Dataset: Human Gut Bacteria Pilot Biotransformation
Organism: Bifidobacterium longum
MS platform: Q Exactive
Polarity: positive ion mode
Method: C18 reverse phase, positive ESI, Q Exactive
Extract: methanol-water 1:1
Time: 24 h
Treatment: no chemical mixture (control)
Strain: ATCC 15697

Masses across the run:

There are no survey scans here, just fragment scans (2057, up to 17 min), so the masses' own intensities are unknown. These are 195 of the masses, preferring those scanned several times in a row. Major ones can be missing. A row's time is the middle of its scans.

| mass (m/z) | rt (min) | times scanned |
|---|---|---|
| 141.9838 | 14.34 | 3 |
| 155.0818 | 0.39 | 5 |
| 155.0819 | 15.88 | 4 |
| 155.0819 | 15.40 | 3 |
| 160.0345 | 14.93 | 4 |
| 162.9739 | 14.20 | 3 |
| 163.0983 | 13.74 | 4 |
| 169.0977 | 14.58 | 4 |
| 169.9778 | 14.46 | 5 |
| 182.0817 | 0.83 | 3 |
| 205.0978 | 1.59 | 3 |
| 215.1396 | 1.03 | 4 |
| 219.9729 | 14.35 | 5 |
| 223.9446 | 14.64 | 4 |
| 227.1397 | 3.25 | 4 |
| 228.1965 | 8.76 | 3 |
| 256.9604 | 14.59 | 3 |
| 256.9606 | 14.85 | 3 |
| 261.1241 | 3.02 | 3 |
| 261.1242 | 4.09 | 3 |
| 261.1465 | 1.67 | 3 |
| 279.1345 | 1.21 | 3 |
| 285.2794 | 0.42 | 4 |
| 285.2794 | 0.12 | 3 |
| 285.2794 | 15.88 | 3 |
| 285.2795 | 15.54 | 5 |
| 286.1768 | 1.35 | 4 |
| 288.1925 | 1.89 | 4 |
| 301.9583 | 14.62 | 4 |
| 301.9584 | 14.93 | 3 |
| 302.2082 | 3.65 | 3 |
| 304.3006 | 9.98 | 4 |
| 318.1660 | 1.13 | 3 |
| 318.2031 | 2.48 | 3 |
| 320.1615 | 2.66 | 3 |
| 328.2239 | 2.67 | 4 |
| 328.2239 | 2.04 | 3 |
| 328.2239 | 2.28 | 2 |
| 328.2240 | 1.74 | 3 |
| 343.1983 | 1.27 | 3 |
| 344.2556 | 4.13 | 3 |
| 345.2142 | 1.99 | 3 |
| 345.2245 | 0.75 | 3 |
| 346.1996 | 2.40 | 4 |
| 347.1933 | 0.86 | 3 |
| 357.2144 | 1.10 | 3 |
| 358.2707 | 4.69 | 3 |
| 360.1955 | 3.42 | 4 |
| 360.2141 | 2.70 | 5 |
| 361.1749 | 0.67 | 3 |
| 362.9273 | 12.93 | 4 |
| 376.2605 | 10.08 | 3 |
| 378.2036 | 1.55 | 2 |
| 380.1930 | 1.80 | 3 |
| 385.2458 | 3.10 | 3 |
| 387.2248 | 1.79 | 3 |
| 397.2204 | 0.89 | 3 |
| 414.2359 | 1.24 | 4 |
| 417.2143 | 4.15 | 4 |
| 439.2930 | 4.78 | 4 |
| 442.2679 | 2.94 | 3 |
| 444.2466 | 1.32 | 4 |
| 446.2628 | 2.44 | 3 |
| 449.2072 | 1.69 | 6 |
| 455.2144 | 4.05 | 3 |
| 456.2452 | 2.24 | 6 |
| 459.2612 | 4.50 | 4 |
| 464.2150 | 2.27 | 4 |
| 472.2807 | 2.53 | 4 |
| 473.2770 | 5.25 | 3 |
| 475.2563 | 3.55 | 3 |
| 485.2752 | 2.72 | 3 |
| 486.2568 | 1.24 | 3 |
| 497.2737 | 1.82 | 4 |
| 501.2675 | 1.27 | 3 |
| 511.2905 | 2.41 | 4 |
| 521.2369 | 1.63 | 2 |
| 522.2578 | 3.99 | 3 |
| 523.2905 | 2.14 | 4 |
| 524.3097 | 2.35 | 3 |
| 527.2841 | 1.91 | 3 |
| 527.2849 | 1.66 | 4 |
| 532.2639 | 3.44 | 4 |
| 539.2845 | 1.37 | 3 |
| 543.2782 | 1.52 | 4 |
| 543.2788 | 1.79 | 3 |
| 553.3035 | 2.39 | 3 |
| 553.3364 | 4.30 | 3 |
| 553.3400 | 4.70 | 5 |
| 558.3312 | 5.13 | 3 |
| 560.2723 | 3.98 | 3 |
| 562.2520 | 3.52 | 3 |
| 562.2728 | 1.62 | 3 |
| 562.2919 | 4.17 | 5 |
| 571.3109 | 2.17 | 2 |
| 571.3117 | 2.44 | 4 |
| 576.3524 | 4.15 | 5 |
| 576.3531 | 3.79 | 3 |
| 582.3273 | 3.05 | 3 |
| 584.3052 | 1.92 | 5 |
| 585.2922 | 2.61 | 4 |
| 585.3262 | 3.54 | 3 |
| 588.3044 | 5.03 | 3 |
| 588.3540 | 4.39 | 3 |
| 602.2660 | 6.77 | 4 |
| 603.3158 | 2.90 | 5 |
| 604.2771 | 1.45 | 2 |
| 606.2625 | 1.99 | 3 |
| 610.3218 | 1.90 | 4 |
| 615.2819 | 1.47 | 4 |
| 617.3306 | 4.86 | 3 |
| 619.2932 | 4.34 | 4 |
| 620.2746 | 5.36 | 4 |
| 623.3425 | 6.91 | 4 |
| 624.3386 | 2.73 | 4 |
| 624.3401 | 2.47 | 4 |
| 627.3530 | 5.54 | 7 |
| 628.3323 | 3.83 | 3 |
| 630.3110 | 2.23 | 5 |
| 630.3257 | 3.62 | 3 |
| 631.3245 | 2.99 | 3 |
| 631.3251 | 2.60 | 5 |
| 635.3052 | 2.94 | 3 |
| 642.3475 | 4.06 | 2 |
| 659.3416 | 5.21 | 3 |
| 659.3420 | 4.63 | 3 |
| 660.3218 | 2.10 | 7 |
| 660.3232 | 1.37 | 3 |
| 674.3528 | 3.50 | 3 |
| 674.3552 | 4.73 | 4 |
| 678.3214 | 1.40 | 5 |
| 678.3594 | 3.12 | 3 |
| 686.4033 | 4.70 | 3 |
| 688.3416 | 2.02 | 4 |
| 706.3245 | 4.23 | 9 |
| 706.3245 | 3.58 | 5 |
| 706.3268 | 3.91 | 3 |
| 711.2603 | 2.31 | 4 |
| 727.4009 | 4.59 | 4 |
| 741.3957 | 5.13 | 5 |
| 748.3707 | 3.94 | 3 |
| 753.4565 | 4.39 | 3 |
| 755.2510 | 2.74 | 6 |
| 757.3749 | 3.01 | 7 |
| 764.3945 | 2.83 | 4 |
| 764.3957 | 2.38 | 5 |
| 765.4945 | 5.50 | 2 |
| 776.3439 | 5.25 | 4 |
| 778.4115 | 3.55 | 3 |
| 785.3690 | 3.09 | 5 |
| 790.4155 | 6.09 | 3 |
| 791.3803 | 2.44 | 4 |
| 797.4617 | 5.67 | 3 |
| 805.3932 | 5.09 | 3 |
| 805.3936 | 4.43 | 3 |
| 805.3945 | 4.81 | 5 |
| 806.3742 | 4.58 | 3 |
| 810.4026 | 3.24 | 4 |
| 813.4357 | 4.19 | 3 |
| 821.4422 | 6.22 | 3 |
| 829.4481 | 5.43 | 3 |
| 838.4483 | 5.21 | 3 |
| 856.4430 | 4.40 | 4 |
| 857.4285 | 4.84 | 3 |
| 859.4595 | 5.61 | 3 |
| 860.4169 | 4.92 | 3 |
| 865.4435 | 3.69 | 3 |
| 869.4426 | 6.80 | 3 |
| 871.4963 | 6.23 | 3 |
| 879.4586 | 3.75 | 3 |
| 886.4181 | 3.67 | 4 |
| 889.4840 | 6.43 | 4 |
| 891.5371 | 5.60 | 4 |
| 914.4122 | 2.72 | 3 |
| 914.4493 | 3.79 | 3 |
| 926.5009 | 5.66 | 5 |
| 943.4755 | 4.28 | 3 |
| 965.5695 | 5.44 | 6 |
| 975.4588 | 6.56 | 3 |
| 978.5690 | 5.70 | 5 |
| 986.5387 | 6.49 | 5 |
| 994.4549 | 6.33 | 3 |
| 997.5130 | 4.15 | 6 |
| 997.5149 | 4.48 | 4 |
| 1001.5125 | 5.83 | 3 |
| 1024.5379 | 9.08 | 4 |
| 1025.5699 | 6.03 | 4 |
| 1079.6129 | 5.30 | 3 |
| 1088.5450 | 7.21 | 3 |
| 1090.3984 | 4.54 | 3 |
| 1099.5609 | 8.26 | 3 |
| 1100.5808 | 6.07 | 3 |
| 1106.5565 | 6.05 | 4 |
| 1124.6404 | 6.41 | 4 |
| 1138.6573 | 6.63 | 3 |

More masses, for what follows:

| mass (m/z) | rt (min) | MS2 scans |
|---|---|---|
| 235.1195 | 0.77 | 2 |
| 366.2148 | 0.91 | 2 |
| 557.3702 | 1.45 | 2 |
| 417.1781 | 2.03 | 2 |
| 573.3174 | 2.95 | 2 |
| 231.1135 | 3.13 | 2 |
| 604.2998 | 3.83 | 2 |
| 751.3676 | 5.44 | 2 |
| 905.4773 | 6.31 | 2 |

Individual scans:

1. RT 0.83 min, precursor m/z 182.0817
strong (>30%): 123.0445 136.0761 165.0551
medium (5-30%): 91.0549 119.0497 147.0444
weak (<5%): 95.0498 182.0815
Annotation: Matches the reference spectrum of Tyrosine. Formula C9H11NO3, ion [M+H]+, structure NC(Cc1ccc(O)cc1)C(=O)O. Class: Organic acids and derivatives > Carboxylic acids and derivatives.
Peak formulas, by exact mass:
- 182.0815 precursor
- 165.0551 C9H9O3+ (loss of NH3)
- 147.0444 C9H7O2+ (loss of H2O + NH3)
- 136.0761 C8H10NO+ (loss of CH2O2)
- 123.0445 C7H7O2+ (loss of C2H5NO)
- 119.0497 C8H7O+ (loss of CH5NO2)
- 95.0498 C6H7O+ (loss of C3H5NO2)
- 91.0549 C7H7+ (loss of C2H5NO3)

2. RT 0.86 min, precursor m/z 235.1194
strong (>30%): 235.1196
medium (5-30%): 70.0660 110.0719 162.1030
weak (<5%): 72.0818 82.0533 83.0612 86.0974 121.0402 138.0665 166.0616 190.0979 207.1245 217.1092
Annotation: Cyclo(his-pro), C11H14N4O2, [M+H]+, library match (level 2). SMILES O=C1NC(Cc2cnc[nH]2)C(=O)N2CCCC12. Belongs to Carboxylic acids and derivatives.
Peak formulas, by exact mass:
- 235.1196 precursor
- 217.1092 C11H13N4O+ (loss of H2O)
- 207.1245 C10H15N4O+ (loss of CO)
- 190.0979 C10H12N3O+ (loss of CH3NO)
- 166.0616 C7H8N3O2+ (loss of C4H7N)
- 162.1030 C9H12N3+ (loss of C2H3NO2)
- 138.0665 C6H8N3O+ (loss of C5H7NO)
- 110.0719 C5H8N3+ (loss of C6H7NO2)
- 70.0660 C4H8N+ (loss of C7H7N3O2)

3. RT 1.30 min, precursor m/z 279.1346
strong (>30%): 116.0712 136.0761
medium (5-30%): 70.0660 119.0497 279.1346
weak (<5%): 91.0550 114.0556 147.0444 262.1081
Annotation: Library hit: tyrosyl-proline; C14H18N2O4; [M+H]+; NC(Cc1ccc(O)cc1)C(=O)N1CCCC1C(=O)O. (Organic acids and derivatives / Carboxylic acids and derivatives).
Peak formulas, by exact mass:
- 279.1346 precursor
- 262.1081 C14H16NO4+ (loss of NH3)
- 147.0444 C9H7O2+ (loss of C5H12N2O2)
- 136.0761 C8H10NO+ tyrosine immonium
- 119.0497 C8H7O+ (loss of C6H12N2O3)
- 116.0712 C5H10NO2+ (loss of C9H9NO2)
- 114.0556 C5H8NO2+ (loss of C9H11NO2)
- 91.0550 C7H7+ benzyl/tropylium
- 70.0660 C4H8N+ pyrrolinium (proline/pyrrolidine immonium)

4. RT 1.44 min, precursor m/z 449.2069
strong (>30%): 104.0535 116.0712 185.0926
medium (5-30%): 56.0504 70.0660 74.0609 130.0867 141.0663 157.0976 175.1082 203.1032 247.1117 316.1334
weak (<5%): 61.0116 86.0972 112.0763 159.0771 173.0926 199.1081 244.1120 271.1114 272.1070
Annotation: Tentatively CSCCC(NC(=O)C(NC(=O)C(N)C(C)O)C(C)O)C(=O)N1CCCC1C(=O)O or a related isomer (C18H32N4O7S, [M+H]+). Class: Carboxylic acids and derivatives.
Peak formulas, by exact mass:
- 316.1334 C13H22N3O4S+ (loss of C5H11NO3)
- 247.1117 C10H19N2O3S+
- 203.1032 C8H15N2O4+
- 185.0926 C8H13N2O3+
- 175.1082 C7H15N2O3+
- 173.0926 C7H13N2O3+
- 157.0976 C7H13N2O2+
- 141.0663 C6H9N2O2+
- 130.0867 C6H12NO2+
- 116.0712 C5H10NO2+
- 104.0535 C4H10NS+
- 74.0609 C3H8NO+
- 70.0660 C4H8N+
- 61.0116 C2H5S+
- 56.0504 C3H6N+

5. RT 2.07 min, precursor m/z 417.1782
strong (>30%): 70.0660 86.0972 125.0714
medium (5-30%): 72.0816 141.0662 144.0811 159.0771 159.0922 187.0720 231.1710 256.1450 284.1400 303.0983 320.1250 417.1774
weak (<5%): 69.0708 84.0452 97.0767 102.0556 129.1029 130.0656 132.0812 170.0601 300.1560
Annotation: Likely O=C(O)CC(NC(=O)C(Cc1c[nH]c2ccccc12)NC(=O)C1CCCN1)C(=O)O or a close isomer (C20H24N4O6, [M+H]+). Class: Peptidomimetics.
Peak formulas, by exact mass:
- 417.1774 precursor
- 320.1250 C15H18N3O5+ (loss of C5H7NO)
- 303.0983 C15H15N2O5+ (loss of C5H10N2O)
- 284.1400 C16H18N3O2+ (loss of C4H7NO4)
- 256.1450 C15H18N3O+ (loss of C5H7NO5)
- 187.0720 C7H11N2O4+
- 159.0922 C10H11N2+
- 159.0771 C6H11N2O3+
- 144.0811 C10H10N+
- 141.0662 C6H9N2O2+
- 130.0656 C9H8N+
- 125.0714 C6H9N2O+
- 86.0972 C5H12N+
- 72.0816 C4H10N+
- 70.0660 C4H8N+

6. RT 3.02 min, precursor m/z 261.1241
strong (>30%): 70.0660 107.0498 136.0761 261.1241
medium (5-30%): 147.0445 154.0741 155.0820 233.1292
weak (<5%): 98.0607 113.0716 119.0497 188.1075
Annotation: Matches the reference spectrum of cyclo(tyrosyl-prolyl). Formula C14H16N2O3, ion [M+H]+, structure O=C1C(Cc2ccc(O)cc2)N=C(O)C2CCCN12. Class: Carboxylic acids and derivatives.
Peak formulas, by exact mass:
- 261.1241 precursor
- 233.1292 C13H17N2O2+ (loss of CO)
- 188.1075 C12H14NO+ (loss of C2H3NO2)
- 155.0820 C7H11N2O2+ (loss of C7H6O)
- 147.0445 C9H7O2+ (loss of C5H10N2O)
- 136.0761 C8H10NO+ tyrosine immonium
- 119.0497 C8H7O+ (loss of C6H10N2O2)
- 113.0716 C5H9N2O+ (loss of C9H8O2)
- 107.0498 C7H7O+ hydroxybenzyl
- 98.0607 C5H8NO+ (loss of C9H9NO2)
- 70.0660 C4H8N+ pyrrolinium (proline/pyrrolidine immonium)

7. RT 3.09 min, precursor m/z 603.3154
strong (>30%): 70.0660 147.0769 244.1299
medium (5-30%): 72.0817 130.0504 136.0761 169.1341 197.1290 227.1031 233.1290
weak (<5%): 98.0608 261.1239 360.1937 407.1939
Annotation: Likely CC(C)C(N)C(=O)N1CCCC1C(=O)NC(Cc1ccc(O)cc1)C(=O)N1CCCC1C(=O)NC(CCC(N)=O)C(=O)O or a close isomer (C29H42N6O8, [M+H]+). Class: Polypeptides.
Peak formulas, by exact mass:
- 407.1939 C19H27N4O6+ (loss of C10H16N2O2)
- 261.1239 C14H17N2O3+
- 244.1299 C10H18N3O4+
- 233.1290 C13H17N2O2+
- 227.1031 C10H15N2O4+
- 197.1290 C10H17N2O2+
- 169.1341 C9H17N2O+
- 147.0769 C5H11N2O3+
- 136.0761 C8H10NO+
- 130.0504 C5H8NO3+
- 72.0817 C4H10N+
- 70.0660 C4H8N+

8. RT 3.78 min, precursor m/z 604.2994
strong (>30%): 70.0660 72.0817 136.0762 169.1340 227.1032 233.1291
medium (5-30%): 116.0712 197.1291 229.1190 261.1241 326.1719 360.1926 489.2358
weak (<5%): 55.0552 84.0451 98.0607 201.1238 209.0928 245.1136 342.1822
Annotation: Likely beta-casochemotide-1, CC(C)C(NC(=O)C1CCCN1C(=O)C(N)Cc1ccc(O)cc1)C(=O)NC(CCC(=O)O)C(=O)N1CCCC1C(=O)O or a close isomer (C29H41N5O9, [M+H]+). Class: Polypeptides.
Peak formulas, by exact mass:
- 489.2358 C24H33N4O7+ (loss of C5H9NO2)
- 360.1926 C19H26N3O4+
- 326.1719 C15H24N3O5+
- 261.1241 C14H17N2O3+
- 233.1291 C13H17N2O2+
- 229.1190 C10H17N2O4+
- 227.1032 C10H15N2O4+
- 201.1238 C9H17N2O3+
- 197.1291 C10H17N2O2+
- 169.1340 C9H17N2O+
- 136.0762 C8H10NO+
- 116.0712 C5H10NO2+
- 72.0817 C4H10N+
- 70.0660 C4H8N+

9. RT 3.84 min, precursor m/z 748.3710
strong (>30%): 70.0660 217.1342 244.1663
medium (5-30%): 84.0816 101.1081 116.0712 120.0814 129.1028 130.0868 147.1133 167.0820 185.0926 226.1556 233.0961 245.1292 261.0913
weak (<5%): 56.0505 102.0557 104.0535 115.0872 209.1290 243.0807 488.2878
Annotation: Likely CSCCC(NC(=O)C(N)CCC(=O)O)C(=O)N1CCCC1C(=O)NC(Cc1ccccc1)C(=O)N1CCCC1C(=O)NC(CCCCN)C(=O)O or a close isomer (C35H53N7O9S, [M+H]+). Class: Polypeptides.
Peak formulas, by exact mass:
- 245.1292 C14H17N2O2+
- 244.1663 C11H22N3O3+
- 226.1556 C11H20N3O2+
- 217.1342 C13H17N2O+
- 185.0926 C8H13N2O3+
- 167.0820 C8H11N2O2+
- 147.1133 C6H15N2O2+
- 130.0868 C6H12NO2+
- 129.1028 C6H13N2O+
- 120.0814 C8H10N+
- 116.0712 C5H10NO2+
- 101.1081 C5H13N2+
- 84.0816 C5H10N+
- 70.0660 C4H8N+

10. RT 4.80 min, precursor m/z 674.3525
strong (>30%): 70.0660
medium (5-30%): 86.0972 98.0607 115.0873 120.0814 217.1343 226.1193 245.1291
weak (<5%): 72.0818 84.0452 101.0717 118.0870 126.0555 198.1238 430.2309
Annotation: Tentatively CC(C)C(NC(=O)C(CO)NC(=O)C(CCC(N)=O)NC(=O)C1CCCN1C(=O)C1CCCN1C(=O)C(N)Cc1ccccc1)C(=O)O or a related isomer (C32H47N7O9, [M+H]+). Class: Polypeptides.
Peak formulas, by exact mass:
- 245.1291 C14H17N2O2+
- 226.1193 C10H16N3O3+
- 217.1343 C13H17N2O+
- 120.0814 C8H10N+
- 115.0873 C5H11N2O+
- 98.0607 C5H8NO+
- 86.0972 C5H12N+
- 70.0660 C4H8N+

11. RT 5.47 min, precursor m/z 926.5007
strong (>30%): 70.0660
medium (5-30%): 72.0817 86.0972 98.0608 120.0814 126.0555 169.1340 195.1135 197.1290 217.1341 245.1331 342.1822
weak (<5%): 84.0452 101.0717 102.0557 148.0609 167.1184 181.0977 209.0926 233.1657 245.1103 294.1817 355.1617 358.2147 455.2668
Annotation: Tentatively CCC(C)C(NC(=O)C(Cc1ccccc1)NC(=O)C1CCCN1C(=O)C1CCCN1C(=O)C(N)C(C)C)C(=O)NC(CCC(N)=O)C(=O)N1CCCC1C(=O)NC(CCC(=O)O)C(=O)O or a related isomer (C45H67N9O12, [M+H]+).
Chance of each structure for C45H67N9O12 [M+H]+:
- CCC(C)C(NC(=O)C(Cc1ccccc1)NC(=O)C1CCCN1C(=O)C1CCCN1C(=O)C(N)C(C)C)C(=O)NC(CCC(N)=O)C(=O)N1CCCC1C(=O)NC(CCC(=O)O)C(=O)O (15%)
- CC(C)CC(NC(=O)C(Cc1ccccc1)NC(=O)C1CCCN1C(=O)C1CCCN1C(=O)C(N)C(C)C)C(=O)NC(CCC(N)=O)C(=O)N1CCCC1C(=O)NC(CCC(=O)O)C(=O)O (in silico) (4%)
- not listed (81%)
Peak formulas, by exact mass:
- 342.1822 C19H24N3O3+
- 217.1341 C13H17N2O+
- 197.1290 C10H17N2O2+
- 195.1135 C10H15N2O2+
- 169.1340 C9H17N2O+
- 167.1184 C9H15N2O+
- 148.0609 C5H10NO4+
- 126.0555 C6H8NO2+
- 120.0814 C8H10N+
- 98.0608 C5H8NO+
- 86.0972 C5H12N+
- 72.0817 C4H10N+
- 70.0660 C4H8N+

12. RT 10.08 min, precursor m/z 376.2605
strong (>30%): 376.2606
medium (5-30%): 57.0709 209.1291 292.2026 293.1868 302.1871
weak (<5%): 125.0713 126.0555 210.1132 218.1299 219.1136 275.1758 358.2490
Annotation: Likely CC(C)(C)C(=O)Nc1cc(NC(=O)C(C)(C)C)cc(NC(=O)C(C)(C)C)c1 (C21H33N3O3, [M+H]+). Class: Benzene and substituted derivatives.
Chance of each structure for C21H33N3O3 [M+H]+:
- CC(C)(C)C(=O)Nc1cc(NC(=O)C(C)(C)C)cc(NC(=O)C(C)(C)C)c1 (75%)
- not listed (25%)
Peak formulas, by exact mass:
- 376.2606 precursor
- 358.2490 C21H32N3O2+ (loss of H2O)
- 302.1871 C17H24N3O2+ (loss of C4H10O)
- 293.1868 C16H25N2O3+ (loss of C5H9N)
- 292.2026 C16H26N3O2+ (loss of C5H8O)
- 275.1758 C16H23N2O2+ (loss of C5H11NO)
- 219.1136 C12H15N2O2+ (loss of C9H19NO)
- 218.1299 C12H16N3O+ (loss of C9H18O2)
- 210.1132 C11H16NO3+ (loss of C10H18N2)
- 209.1291 C11H17N2O2+ (loss of C10H17NO)
- 126.0555 C6H8NO2+
- 125.0713 C6H9N2O+
- 57.0709 C4H9+

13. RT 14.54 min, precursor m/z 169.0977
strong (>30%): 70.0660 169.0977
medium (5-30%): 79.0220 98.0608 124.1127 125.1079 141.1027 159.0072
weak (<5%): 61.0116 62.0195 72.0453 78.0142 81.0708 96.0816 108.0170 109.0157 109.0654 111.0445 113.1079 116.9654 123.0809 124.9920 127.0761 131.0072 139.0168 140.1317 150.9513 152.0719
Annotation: Tentatively Cyclo(-Ala-Pro), CC1N=C(O)C2CCCN2C1=O or a related isomer (C8H12N2O2, [M+H]+). Class: Carboxylic acids and derivatives.
Chance of each structure for C8H12N2O2 [M+H]+:
- Cyclo(-Ala-Pro), CC1N=C(O)C2CCCN2C1=O (40%)
- not listed (60%)
Peak formulas, by exact mass:
- 169.0977 precursor
- 141.1027 C7H13N2O+ (loss of CO)
- 125.1079 C7H13N2+ (loss of CO2)
- 109.0654 C7H9O+ (loss of CH4N2O)
- 98.0608 C5H8NO+ (loss of C3H5NO)
- 96.0816 C6H10N+ (loss of C2H3NO2)
- 72.0453 C3H6NO+ (loss of C5H7NO)
- 70.0660 C4H8N+ (loss of C4H5NO2)

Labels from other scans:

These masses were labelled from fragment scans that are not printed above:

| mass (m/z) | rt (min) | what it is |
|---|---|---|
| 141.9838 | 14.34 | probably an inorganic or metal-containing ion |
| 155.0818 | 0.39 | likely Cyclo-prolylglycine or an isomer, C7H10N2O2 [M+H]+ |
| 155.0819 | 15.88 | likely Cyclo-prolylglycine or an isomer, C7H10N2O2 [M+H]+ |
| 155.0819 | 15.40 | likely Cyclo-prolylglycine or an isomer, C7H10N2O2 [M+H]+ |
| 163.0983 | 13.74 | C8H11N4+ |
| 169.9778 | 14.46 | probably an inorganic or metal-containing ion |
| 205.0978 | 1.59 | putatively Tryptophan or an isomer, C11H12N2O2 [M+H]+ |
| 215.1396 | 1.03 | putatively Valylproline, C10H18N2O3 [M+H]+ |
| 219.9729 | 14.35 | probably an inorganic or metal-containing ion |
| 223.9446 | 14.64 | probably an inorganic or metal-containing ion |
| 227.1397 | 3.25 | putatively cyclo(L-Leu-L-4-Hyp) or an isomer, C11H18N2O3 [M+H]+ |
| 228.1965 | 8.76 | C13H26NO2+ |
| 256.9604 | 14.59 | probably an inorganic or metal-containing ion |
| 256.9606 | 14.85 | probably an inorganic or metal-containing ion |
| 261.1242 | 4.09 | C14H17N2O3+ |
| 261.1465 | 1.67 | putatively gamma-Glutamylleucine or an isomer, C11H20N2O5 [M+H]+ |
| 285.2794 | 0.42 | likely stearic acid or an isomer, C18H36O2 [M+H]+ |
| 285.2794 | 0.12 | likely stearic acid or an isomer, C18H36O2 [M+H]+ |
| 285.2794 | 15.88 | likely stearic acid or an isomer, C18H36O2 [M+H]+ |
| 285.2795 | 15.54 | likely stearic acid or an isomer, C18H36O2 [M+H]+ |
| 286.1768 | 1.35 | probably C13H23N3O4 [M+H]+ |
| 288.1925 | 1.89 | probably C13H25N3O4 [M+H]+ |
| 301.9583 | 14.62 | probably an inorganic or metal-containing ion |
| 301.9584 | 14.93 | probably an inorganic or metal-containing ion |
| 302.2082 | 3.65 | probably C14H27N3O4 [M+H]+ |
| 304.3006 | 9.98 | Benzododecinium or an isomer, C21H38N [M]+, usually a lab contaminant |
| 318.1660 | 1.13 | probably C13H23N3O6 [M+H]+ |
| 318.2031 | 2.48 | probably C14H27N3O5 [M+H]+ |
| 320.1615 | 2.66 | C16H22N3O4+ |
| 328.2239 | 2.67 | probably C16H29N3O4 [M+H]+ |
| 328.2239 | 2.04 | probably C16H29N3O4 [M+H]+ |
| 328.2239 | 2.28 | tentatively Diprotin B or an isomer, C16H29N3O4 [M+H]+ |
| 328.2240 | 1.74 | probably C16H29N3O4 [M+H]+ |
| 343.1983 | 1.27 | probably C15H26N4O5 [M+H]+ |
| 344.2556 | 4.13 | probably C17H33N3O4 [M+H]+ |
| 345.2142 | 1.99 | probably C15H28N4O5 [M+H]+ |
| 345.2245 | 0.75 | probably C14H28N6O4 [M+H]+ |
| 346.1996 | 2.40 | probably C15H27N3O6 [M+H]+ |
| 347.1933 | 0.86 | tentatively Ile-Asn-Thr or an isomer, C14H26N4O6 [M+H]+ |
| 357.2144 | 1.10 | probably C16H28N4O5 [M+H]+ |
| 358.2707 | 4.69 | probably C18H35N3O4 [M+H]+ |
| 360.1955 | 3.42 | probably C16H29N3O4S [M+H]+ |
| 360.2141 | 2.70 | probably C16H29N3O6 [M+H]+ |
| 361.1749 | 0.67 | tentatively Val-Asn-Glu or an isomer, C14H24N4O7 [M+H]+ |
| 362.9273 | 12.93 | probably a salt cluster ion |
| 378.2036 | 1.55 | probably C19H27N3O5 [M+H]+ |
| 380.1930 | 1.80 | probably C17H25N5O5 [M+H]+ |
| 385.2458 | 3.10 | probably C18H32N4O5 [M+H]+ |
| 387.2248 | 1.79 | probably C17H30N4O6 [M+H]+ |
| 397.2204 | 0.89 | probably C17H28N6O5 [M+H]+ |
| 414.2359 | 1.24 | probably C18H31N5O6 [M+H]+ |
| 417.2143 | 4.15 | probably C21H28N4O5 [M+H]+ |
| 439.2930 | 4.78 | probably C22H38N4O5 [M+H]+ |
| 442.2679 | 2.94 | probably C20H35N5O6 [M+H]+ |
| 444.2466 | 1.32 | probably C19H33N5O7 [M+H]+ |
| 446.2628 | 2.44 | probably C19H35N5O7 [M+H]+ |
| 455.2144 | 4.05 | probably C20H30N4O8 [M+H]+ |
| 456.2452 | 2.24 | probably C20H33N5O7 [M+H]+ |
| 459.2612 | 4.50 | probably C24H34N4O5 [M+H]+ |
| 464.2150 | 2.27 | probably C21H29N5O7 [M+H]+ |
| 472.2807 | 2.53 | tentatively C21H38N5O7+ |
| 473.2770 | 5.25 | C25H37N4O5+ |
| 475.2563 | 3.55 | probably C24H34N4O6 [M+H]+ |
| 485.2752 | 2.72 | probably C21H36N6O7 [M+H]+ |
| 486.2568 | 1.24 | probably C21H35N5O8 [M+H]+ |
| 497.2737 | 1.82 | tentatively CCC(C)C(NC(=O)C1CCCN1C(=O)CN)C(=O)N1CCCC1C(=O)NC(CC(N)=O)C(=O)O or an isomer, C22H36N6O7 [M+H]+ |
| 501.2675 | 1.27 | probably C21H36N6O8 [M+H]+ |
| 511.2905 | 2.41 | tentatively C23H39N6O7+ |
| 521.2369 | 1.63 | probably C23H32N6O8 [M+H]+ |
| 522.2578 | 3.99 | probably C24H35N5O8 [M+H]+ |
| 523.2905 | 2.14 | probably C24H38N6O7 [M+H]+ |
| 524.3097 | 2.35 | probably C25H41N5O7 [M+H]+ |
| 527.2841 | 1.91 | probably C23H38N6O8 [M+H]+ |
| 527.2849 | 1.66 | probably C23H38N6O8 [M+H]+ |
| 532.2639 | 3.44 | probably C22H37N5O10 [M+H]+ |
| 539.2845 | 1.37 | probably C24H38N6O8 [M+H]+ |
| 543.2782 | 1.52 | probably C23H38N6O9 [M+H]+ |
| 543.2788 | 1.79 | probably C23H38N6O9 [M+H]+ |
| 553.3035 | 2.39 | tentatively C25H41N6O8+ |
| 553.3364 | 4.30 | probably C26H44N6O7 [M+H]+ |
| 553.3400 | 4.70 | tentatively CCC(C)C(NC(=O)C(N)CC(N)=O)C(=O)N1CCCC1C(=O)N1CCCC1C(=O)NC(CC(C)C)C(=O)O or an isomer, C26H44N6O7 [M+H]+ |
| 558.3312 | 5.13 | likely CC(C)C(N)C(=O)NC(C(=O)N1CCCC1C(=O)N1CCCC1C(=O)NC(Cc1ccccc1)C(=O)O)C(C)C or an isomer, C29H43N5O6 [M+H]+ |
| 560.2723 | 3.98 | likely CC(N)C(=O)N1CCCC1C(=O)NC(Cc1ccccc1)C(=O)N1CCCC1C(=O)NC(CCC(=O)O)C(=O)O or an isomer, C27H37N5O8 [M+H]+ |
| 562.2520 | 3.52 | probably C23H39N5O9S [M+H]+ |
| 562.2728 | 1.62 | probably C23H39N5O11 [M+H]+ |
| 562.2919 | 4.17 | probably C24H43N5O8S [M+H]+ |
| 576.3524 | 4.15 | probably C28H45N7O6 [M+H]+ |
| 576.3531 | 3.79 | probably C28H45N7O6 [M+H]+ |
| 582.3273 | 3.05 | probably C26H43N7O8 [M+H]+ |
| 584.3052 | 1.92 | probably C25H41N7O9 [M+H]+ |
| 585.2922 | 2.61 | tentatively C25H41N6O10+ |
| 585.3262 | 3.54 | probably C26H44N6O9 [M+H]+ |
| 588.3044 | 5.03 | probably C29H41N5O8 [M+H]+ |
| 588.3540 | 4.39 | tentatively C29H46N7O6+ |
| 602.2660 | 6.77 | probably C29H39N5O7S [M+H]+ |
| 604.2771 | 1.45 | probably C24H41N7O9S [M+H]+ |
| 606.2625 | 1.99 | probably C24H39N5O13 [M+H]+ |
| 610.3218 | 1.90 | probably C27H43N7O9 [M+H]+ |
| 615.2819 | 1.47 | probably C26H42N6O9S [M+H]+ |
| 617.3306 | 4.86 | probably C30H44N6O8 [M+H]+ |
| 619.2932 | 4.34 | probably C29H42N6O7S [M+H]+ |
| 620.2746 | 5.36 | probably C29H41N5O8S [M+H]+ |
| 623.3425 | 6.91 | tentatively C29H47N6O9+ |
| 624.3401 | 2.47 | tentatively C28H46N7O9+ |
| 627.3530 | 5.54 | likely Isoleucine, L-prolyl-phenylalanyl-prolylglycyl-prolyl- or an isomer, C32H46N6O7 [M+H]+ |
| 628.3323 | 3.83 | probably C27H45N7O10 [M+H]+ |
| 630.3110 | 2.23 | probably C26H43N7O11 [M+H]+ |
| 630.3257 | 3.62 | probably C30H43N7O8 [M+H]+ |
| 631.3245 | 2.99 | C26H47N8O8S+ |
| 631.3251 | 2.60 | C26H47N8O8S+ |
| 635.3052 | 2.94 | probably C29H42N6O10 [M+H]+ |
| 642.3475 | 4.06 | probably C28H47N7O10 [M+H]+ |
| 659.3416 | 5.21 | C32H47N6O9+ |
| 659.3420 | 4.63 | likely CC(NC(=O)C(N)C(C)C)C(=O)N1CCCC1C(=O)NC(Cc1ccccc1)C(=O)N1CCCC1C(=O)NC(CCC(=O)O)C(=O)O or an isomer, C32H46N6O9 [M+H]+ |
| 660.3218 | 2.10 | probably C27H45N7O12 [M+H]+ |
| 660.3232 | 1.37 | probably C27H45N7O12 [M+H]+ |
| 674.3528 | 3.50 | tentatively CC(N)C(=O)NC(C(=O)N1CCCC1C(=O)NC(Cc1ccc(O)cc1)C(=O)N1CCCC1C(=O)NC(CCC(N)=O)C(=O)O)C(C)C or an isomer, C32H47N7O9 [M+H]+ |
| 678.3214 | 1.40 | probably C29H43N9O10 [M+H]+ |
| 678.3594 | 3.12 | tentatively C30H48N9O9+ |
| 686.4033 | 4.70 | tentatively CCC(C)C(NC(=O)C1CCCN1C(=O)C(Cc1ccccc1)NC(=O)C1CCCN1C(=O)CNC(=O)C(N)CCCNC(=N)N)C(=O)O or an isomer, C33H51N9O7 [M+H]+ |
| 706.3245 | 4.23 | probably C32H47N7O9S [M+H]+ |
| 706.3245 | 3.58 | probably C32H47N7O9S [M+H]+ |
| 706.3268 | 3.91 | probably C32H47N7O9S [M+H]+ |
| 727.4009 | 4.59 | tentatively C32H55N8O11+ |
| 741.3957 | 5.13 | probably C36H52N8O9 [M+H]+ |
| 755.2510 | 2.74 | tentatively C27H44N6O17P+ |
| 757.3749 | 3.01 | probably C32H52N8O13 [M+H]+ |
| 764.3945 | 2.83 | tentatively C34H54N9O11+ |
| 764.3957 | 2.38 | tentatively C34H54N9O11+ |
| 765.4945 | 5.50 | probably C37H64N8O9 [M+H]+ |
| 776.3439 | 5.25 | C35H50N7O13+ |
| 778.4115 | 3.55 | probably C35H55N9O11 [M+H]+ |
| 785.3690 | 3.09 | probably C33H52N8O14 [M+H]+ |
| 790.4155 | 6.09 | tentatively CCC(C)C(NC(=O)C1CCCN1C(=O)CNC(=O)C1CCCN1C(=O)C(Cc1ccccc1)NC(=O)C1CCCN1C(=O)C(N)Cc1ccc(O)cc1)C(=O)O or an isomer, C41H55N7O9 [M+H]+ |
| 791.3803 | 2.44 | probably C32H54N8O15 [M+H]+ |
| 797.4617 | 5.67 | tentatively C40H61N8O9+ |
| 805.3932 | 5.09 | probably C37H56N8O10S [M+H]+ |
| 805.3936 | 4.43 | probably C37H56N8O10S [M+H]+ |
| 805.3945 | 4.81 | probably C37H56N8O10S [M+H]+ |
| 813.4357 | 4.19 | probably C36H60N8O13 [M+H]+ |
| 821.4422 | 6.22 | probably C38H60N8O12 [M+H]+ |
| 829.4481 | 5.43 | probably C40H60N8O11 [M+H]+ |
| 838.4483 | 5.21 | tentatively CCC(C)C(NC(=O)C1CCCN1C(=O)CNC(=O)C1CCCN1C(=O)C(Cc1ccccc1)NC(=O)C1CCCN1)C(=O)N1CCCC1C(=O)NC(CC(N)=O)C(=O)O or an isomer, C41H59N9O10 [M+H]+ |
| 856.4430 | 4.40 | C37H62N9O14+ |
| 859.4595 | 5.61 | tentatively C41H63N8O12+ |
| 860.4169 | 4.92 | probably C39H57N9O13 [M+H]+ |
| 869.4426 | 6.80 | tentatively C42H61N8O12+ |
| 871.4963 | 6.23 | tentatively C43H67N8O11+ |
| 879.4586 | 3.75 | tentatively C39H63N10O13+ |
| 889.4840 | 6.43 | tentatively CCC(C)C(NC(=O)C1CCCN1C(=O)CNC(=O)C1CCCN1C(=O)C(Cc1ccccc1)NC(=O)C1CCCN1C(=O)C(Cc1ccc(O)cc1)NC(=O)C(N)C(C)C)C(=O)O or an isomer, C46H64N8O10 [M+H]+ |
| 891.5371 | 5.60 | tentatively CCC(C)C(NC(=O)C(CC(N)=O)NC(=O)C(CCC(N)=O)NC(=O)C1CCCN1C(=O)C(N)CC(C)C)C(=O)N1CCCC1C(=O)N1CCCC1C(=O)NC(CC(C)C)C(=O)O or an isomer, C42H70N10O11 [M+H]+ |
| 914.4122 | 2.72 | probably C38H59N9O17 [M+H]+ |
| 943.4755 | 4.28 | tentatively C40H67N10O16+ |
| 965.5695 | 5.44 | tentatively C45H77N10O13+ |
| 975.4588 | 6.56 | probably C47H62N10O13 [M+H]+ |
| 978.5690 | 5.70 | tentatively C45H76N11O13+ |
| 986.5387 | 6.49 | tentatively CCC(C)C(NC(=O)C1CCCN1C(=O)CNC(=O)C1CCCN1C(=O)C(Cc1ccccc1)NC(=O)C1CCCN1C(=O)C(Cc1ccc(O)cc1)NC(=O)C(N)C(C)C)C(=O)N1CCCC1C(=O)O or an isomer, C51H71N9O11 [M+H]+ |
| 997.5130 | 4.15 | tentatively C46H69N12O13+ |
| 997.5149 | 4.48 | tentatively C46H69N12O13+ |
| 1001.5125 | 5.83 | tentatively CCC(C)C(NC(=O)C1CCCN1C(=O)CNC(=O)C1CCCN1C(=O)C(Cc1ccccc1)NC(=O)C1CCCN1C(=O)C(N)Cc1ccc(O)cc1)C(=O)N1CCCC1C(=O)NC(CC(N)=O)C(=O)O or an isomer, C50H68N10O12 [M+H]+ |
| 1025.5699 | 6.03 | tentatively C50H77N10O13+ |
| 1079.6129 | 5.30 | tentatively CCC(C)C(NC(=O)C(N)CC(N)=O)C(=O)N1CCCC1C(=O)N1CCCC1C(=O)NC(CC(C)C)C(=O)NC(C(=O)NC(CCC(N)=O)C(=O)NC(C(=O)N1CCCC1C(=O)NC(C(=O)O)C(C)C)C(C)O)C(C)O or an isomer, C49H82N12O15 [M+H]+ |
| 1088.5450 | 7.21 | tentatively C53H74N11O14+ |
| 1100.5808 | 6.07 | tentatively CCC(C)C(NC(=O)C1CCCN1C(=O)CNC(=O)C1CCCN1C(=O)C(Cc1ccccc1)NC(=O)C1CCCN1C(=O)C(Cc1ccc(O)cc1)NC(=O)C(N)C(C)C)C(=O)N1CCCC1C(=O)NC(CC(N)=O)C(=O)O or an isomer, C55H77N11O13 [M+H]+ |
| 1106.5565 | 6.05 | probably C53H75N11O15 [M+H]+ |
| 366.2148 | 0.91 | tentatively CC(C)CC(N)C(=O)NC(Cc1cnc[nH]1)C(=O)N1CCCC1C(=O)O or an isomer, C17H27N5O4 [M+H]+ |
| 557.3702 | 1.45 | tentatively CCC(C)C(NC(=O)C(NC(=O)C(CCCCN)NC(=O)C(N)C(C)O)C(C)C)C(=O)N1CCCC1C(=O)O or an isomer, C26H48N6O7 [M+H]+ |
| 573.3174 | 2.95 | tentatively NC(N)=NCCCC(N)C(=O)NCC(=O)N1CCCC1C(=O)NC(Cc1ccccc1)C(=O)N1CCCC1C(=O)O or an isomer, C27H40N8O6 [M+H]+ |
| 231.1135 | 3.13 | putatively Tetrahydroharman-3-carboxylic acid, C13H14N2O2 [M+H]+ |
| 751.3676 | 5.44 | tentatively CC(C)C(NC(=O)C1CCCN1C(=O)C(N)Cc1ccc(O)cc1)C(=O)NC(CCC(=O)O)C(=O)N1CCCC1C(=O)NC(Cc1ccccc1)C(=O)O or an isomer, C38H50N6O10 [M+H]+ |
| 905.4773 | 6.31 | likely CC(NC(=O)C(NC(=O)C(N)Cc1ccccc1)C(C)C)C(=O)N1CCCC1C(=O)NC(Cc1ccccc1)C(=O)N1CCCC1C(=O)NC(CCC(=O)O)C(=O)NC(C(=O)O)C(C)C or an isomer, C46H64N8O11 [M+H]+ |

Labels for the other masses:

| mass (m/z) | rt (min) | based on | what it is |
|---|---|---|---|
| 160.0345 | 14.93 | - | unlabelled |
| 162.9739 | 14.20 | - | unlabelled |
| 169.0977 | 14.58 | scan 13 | tentatively Cyclo(-Ala-Pro) or an isomer, C8H12N2O2 [M+H]+ |
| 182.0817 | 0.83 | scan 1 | putatively Tyrosine, C9H11NO3 [M+H]+ |
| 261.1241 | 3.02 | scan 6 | putatively cyclo(tyrosyl-prolyl), C14H16N2O3 [M+H]+ |
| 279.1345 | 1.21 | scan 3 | putatively tyrosyl-proline, C14H18N2O4 [M+H]+ |
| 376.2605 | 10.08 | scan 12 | likely CC(C)(C)C(=O)Nc1cc(NC(=O)C(C)(C)C)cc(NC(=O)C(C)(C)C)c1, C21H33N3O3 [M+H]+, usually a lab contaminant |
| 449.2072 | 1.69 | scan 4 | tentatively CSCCC(NC(=O)C(NC(=O)C(N)C(C)O)C(C)O)C(=O)N1CCCC1C(=O)O or an isomer, C18H32N4O7S [M+H]+ |
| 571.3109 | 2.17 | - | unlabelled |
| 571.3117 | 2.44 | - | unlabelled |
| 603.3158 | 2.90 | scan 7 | likely CC(C)C(N)C(=O)N1CCCC1C(=O)NC(Cc1ccc(O)cc1)C(=O)N1CCCC1C(=O)NC(CCC(N)=O)C(=O)O or an isomer, C29H42N6O8 [M+H]+ |
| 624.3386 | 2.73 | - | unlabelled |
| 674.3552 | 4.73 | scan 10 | tentatively CC(C)C(NC(=O)C(CO)NC(=O)C(CCC(N)=O)NC(=O)C1CCCN1C(=O)C1CCCN1C(=O)C(N)Cc1ccccc1)C(=O)O or an isomer, C32H47N7O9 [M+H]+ |
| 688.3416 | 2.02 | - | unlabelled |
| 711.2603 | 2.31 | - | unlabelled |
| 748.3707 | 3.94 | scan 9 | likely CSCCC(NC(=O)C(N)CCC(=O)O)C(=O)N1CCCC1C(=O)NC(Cc1ccccc1)C(=O)N1CCCC1C(=O)NC(CCCCN)C(=O)O or an isomer, C35H53N7O9S [M+H]+ |
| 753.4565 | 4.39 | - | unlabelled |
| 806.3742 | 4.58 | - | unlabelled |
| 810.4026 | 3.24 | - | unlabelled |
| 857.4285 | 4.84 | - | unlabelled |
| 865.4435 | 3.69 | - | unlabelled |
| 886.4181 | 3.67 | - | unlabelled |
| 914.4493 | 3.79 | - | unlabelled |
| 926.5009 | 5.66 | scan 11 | tentatively CCC(C)C(NC(=O)C(Cc1ccccc1)NC(=O)C1CCCN1C(=O)C1CCCN1C(=O)C(N)C(C)C)C(=O)NC(CCC(N)=O)C(=O)N1CCCC1C(=O)NC(CCC(=O)O)C(=O)O or an isomer, C45H67N9O12 [M+H]+ |
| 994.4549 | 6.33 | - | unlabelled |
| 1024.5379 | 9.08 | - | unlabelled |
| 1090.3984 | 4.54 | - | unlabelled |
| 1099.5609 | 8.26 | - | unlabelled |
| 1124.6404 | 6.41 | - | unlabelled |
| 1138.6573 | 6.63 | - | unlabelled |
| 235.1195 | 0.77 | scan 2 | putatively Cyclo(his-pro), C11H14N4O2 [M+H]+ |
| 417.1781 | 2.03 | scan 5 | likely O=C(O)CC(NC(=O)C(Cc1c[nH]c2ccccc12)NC(=O)C1CCCN1)C(=O)O or an isomer, C20H24N4O6 [M+H]+ |
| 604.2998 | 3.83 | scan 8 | likely beta-casochemotide-1 or an isomer, C29H41N5O9 [M+H]+ |

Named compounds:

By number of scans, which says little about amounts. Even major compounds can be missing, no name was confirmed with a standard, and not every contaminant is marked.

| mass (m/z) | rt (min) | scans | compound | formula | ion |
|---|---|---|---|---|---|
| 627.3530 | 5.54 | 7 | likely Isoleucine, L-prolyl-phenylalanyl-prolylglycyl-prolyl- or an isomer | C32H46N6O7 | [M+H]+ |
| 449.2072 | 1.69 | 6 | tentatively CSCCC(NC(=O)C(NC(=O)C(N)C(C)O)C(C)O)C(=O)N1CCCC1C(=O)O or an isomer | C18H32N4O7S | [M+H]+ |
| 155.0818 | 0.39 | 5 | likely Cyclo-prolylglycine or an isomer | C7H10N2O2 | [M+H]+ |
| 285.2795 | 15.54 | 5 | likely stearic acid or an isomer | C18H36O2 | [M+H]+ |
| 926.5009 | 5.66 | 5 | tentatively CCC(C)C(NC(=O)C(Cc1ccccc1)NC(=O)C1CCCN1C(=O)C1CCCN1C(=O)C(N)C(C)C)C(=O)NC(CCC(N)=O)C(=O)N1CCCC1C(=O)NC(CCC(=O)O)C(=O)O or an isomer | C45H67N9O12 | [M+H]+ |
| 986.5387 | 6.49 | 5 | tentatively CCC(C)C(NC(=O)C1CCCN1C(=O)CNC(=O)C1CCCN1C(=O)C(Cc1ccccc1)NC(=O)C1CCCN1C(=O)C(Cc1ccc(O)cc1)NC(=O)C(N)C(C)C)C(=O)N1CCCC1C(=O)O or an isomer | C51H71N9O11 | [M+H]+ |
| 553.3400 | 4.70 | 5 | tentatively CCC(C)C(NC(=O)C(N)CC(N)=O)C(=O)N1CCCC1C(=O)N1CCCC1C(=O)NC(CC(C)C)C(=O)O or an isomer | C26H44N6O7 | [M+H]+ |
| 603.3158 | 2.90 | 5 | likely CC(C)C(N)C(=O)N1CCCC1C(=O)NC(Cc1ccc(O)cc1)C(=O)N1CCCC1C(=O)NC(CCC(N)=O)C(=O)O or an isomer | C29H42N6O8 | [M+H]+ |
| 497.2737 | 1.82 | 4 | tentatively CCC(C)C(NC(=O)C1CCCN1C(=O)CN)C(=O)N1CCCC1C(=O)NC(CC(N)=O)C(=O)O or an isomer | C22H36N6O7 | [M+H]+ |
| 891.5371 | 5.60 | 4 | tentatively CCC(C)C(NC(=O)C(CC(N)=O)NC(=O)C(CCC(N)=O)NC(=O)C1CCCN1C(=O)C(N)CC(C)C)C(=O)N1CCCC1C(=O)N1CCCC1C(=O)NC(CC(C)C)C(=O)O or an isomer | C42H70N10O11 | [M+H]+ |
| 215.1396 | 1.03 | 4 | putatively Valylproline | C10H18N2O3 | [M+H]+ |
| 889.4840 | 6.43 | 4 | tentatively CCC(C)C(NC(=O)C1CCCN1C(=O)CNC(=O)C1CCCN1C(=O)C(Cc1ccccc1)NC(=O)C1CCCN1C(=O)C(Cc1ccc(O)cc1)NC(=O)C(N)C(C)C)C(=O)O or an isomer | C46H64N8O10 | [M+H]+ |
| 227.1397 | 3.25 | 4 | putatively cyclo(L-Leu-L-4-Hyp) or an isomer | C11H18N2O3 | [M+H]+ |
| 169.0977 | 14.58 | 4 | tentatively Cyclo(-Ala-Pro) or an isomer | C8H12N2O2 | [M+H]+ |
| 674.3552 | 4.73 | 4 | tentatively CC(C)C(NC(=O)C(CO)NC(=O)C(CCC(N)=O)NC(=O)C1CCCN1C(=O)C1CCCN1C(=O)C(N)Cc1ccccc1)C(=O)O or an isomer | C32H47N7O9 | [M+H]+ |
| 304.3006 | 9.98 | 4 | Benzododecinium or an isomer, usually a lab contaminant | C21H38N | [M]+ |
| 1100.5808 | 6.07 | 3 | tentatively CCC(C)C(NC(=O)C1CCCN1C(=O)CNC(=O)C1CCCN1C(=O)C(Cc1ccccc1)NC(=O)C1CCCN1C(=O)C(Cc1ccc(O)cc1)NC(=O)C(N)C(C)C)C(=O)N1CCCC1C(=O)NC(CC(N)=O)C(=O)O or an isomer | C55H77N11O13 | [M+H]+ |
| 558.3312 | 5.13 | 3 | likely CC(C)C(N)C(=O)NC(C(=O)N1CCCC1C(=O)N1CCCC1C(=O)NC(Cc1ccccc1)C(=O)O)C(C)C or an isomer | C29H43N5O6 | [M+H]+ |
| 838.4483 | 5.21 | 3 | tentatively CCC(C)C(NC(=O)C1CCCN1C(=O)CNC(=O)C1CCCN1C(=O)C(Cc1ccccc1)NC(=O)C1CCCN1)C(=O)N1CCCC1C(=O)NC(CC(N)=O)C(=O)O or an isomer | C41H59N9O10 | [M+H]+ |
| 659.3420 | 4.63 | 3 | likely CC(NC(=O)C(N)C(C)C)C(=O)N1CCCC1C(=O)NC(Cc1ccccc1)C(=O)N1CCCC1C(=O)NC(CCC(=O)O)C(=O)O or an isomer | C32H46N6O9 | [M+H]+ |
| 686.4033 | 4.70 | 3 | tentatively CCC(C)C(NC(=O)C1CCCN1C(=O)C(Cc1ccccc1)NC(=O)C1CCCN1C(=O)CNC(=O)C(N)CCCNC(=N)N)C(=O)O or an isomer | C33H51N9O7 | [M+H]+ |
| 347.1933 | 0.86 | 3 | tentatively Ile-Asn-Thr or an isomer | C14H26N4O6 | [M+H]+ |
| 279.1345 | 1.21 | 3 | putatively tyrosyl-proline | C14H18N2O4 | [M+H]+ |
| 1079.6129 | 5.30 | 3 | tentatively CCC(C)C(NC(=O)C(N)CC(N)=O)C(=O)N1CCCC1C(=O)N1CCCC1C(=O)NC(CC(C)C)C(=O)NC(C(=O)NC(CCC(N)=O)C(=O)NC(C(=O)N1CCCC1C(=O)NC(C(=O)O)C(C)C)C(C)O)C(C)O or an isomer | C49H82N12O15 | [M+H]+ |
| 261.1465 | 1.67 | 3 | putatively gamma-Glutamylleucine or an isomer | C11H20N2O5 | [M+H]+ |
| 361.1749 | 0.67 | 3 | tentatively Val-Asn-Glu or an isomer | C14H24N4O7 | [M+H]+ |
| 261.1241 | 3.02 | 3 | putatively cyclo(tyrosyl-prolyl) | C14H16N2O3 | [M+H]+ |
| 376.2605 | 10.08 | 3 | likely CC(C)(C)C(=O)Nc1cc(NC(=O)C(C)(C)C)cc(NC(=O)C(C)(C)C)c1, usually a lab contaminant | C21H33N3O3 | [M+H]+ |
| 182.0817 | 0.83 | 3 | putatively Tyrosine | C9H11NO3 | [M+H]+ |
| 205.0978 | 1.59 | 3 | putatively Tryptophan or an isomer | C11H12N2O2 | [M+H]+ |
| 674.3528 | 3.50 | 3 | tentatively CC(N)C(=O)NC(C(=O)N1CCCC1C(=O)NC(Cc1ccc(O)cc1)C(=O)N1CCCC1C(=O)NC(CCC(N)=O)C(=O)O)C(C)C or an isomer | C32H47N7O9 | [M+H]+ |
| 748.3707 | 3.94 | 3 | likely CSCCC(NC(=O)C(N)CCC(=O)O)C(=O)N1CCCC1C(=O)NC(Cc1ccccc1)C(=O)N1CCCC1C(=O)NC(CCCCN)C(=O)O or an isomer | C35H53N7O9S | [M+H]+ |
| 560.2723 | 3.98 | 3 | likely CC(N)C(=O)N1CCCC1C(=O)NC(Cc1ccccc1)C(=O)N1CCCC1C(=O)NC(CCC(=O)O)C(=O)O or an isomer | C27H37N5O8 | [M+H]+ |
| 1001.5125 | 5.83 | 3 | tentatively CCC(C)C(NC(=O)C1CCCN1C(=O)CNC(=O)C1CCCN1C(=O)C(Cc1ccccc1)NC(=O)C1CCCN1C(=O)C(N)Cc1ccc(O)cc1)C(=O)N1CCCC1C(=O)NC(CC(N)=O)C(=O)O or an isomer | C50H68N10O12 | [M+H]+ |
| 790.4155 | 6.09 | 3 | tentatively CCC(C)C(NC(=O)C1CCCN1C(=O)CNC(=O)C1CCCN1C(=O)C(Cc1ccccc1)NC(=O)C1CCCN1C(=O)C(N)Cc1ccc(O)cc1)C(=O)O or an isomer | C41H55N7O9 | [M+H]+ |
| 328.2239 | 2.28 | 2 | tentatively Diprotin B or an isomer | C16H29N3O4 | [M+H]+ |
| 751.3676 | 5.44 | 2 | tentatively CC(C)C(NC(=O)C1CCCN1C(=O)C(N)Cc1ccc(O)cc1)C(=O)NC(CCC(=O)O)C(=O)N1CCCC1C(=O)NC(Cc1ccccc1)C(=O)O or an isomer | C38H50N6O10 | [M+H]+ |
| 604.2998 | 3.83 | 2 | likely beta-casochemotide-1 or an isomer | C29H41N5O9 | [M+H]+ |
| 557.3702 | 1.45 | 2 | tentatively CCC(C)C(NC(=O)C(NC(=O)C(CCCCN)NC(=O)C(N)C(C)O)C(C)C)C(=O)N1CCCC1C(=O)O or an isomer | C26H48N6O7 | [M+H]+ |
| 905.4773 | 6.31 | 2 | likely CC(NC(=O)C(NC(=O)C(N)Cc1ccccc1)C(C)C)C(=O)N1CCCC1C(=O)NC(Cc1ccccc1)C(=O)N1CCCC1C(=O)NC(CCC(=O)O)C(=O)NC(C(=O)O)C(C)C or an isomer | C46H64N8O11 | [M+H]+ |
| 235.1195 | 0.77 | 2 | putatively Cyclo(his-pro) | C11H14N4O2 | [M+H]+ |
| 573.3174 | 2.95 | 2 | tentatively NC(N)=NCCCC(N)C(=O)NCC(=O)N1CCCC1C(=O)NC(Cc1ccccc1)C(=O)N1CCCC1C(=O)O or an isomer | C27H40N8O6 | [M+H]+ |
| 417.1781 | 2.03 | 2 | likely O=C(O)CC(NC(=O)C(Cc1c[nH]c2ccccc12)NC(=O)C1CCCN1)C(=O)O or an isomer | C20H24N4O6 | [M+H]+ |
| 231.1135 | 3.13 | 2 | putatively Tetrahydroharman-3-carboxylic acid | C13H14N2O2 | [M+H]+ |
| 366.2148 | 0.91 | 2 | tentatively CC(C)CC(N)C(=O)NC(Cc1cnc[nH]1)C(=O)N1CCCC1C(=O)O or an isomer | C17H27N5O4 | [M+H]+ |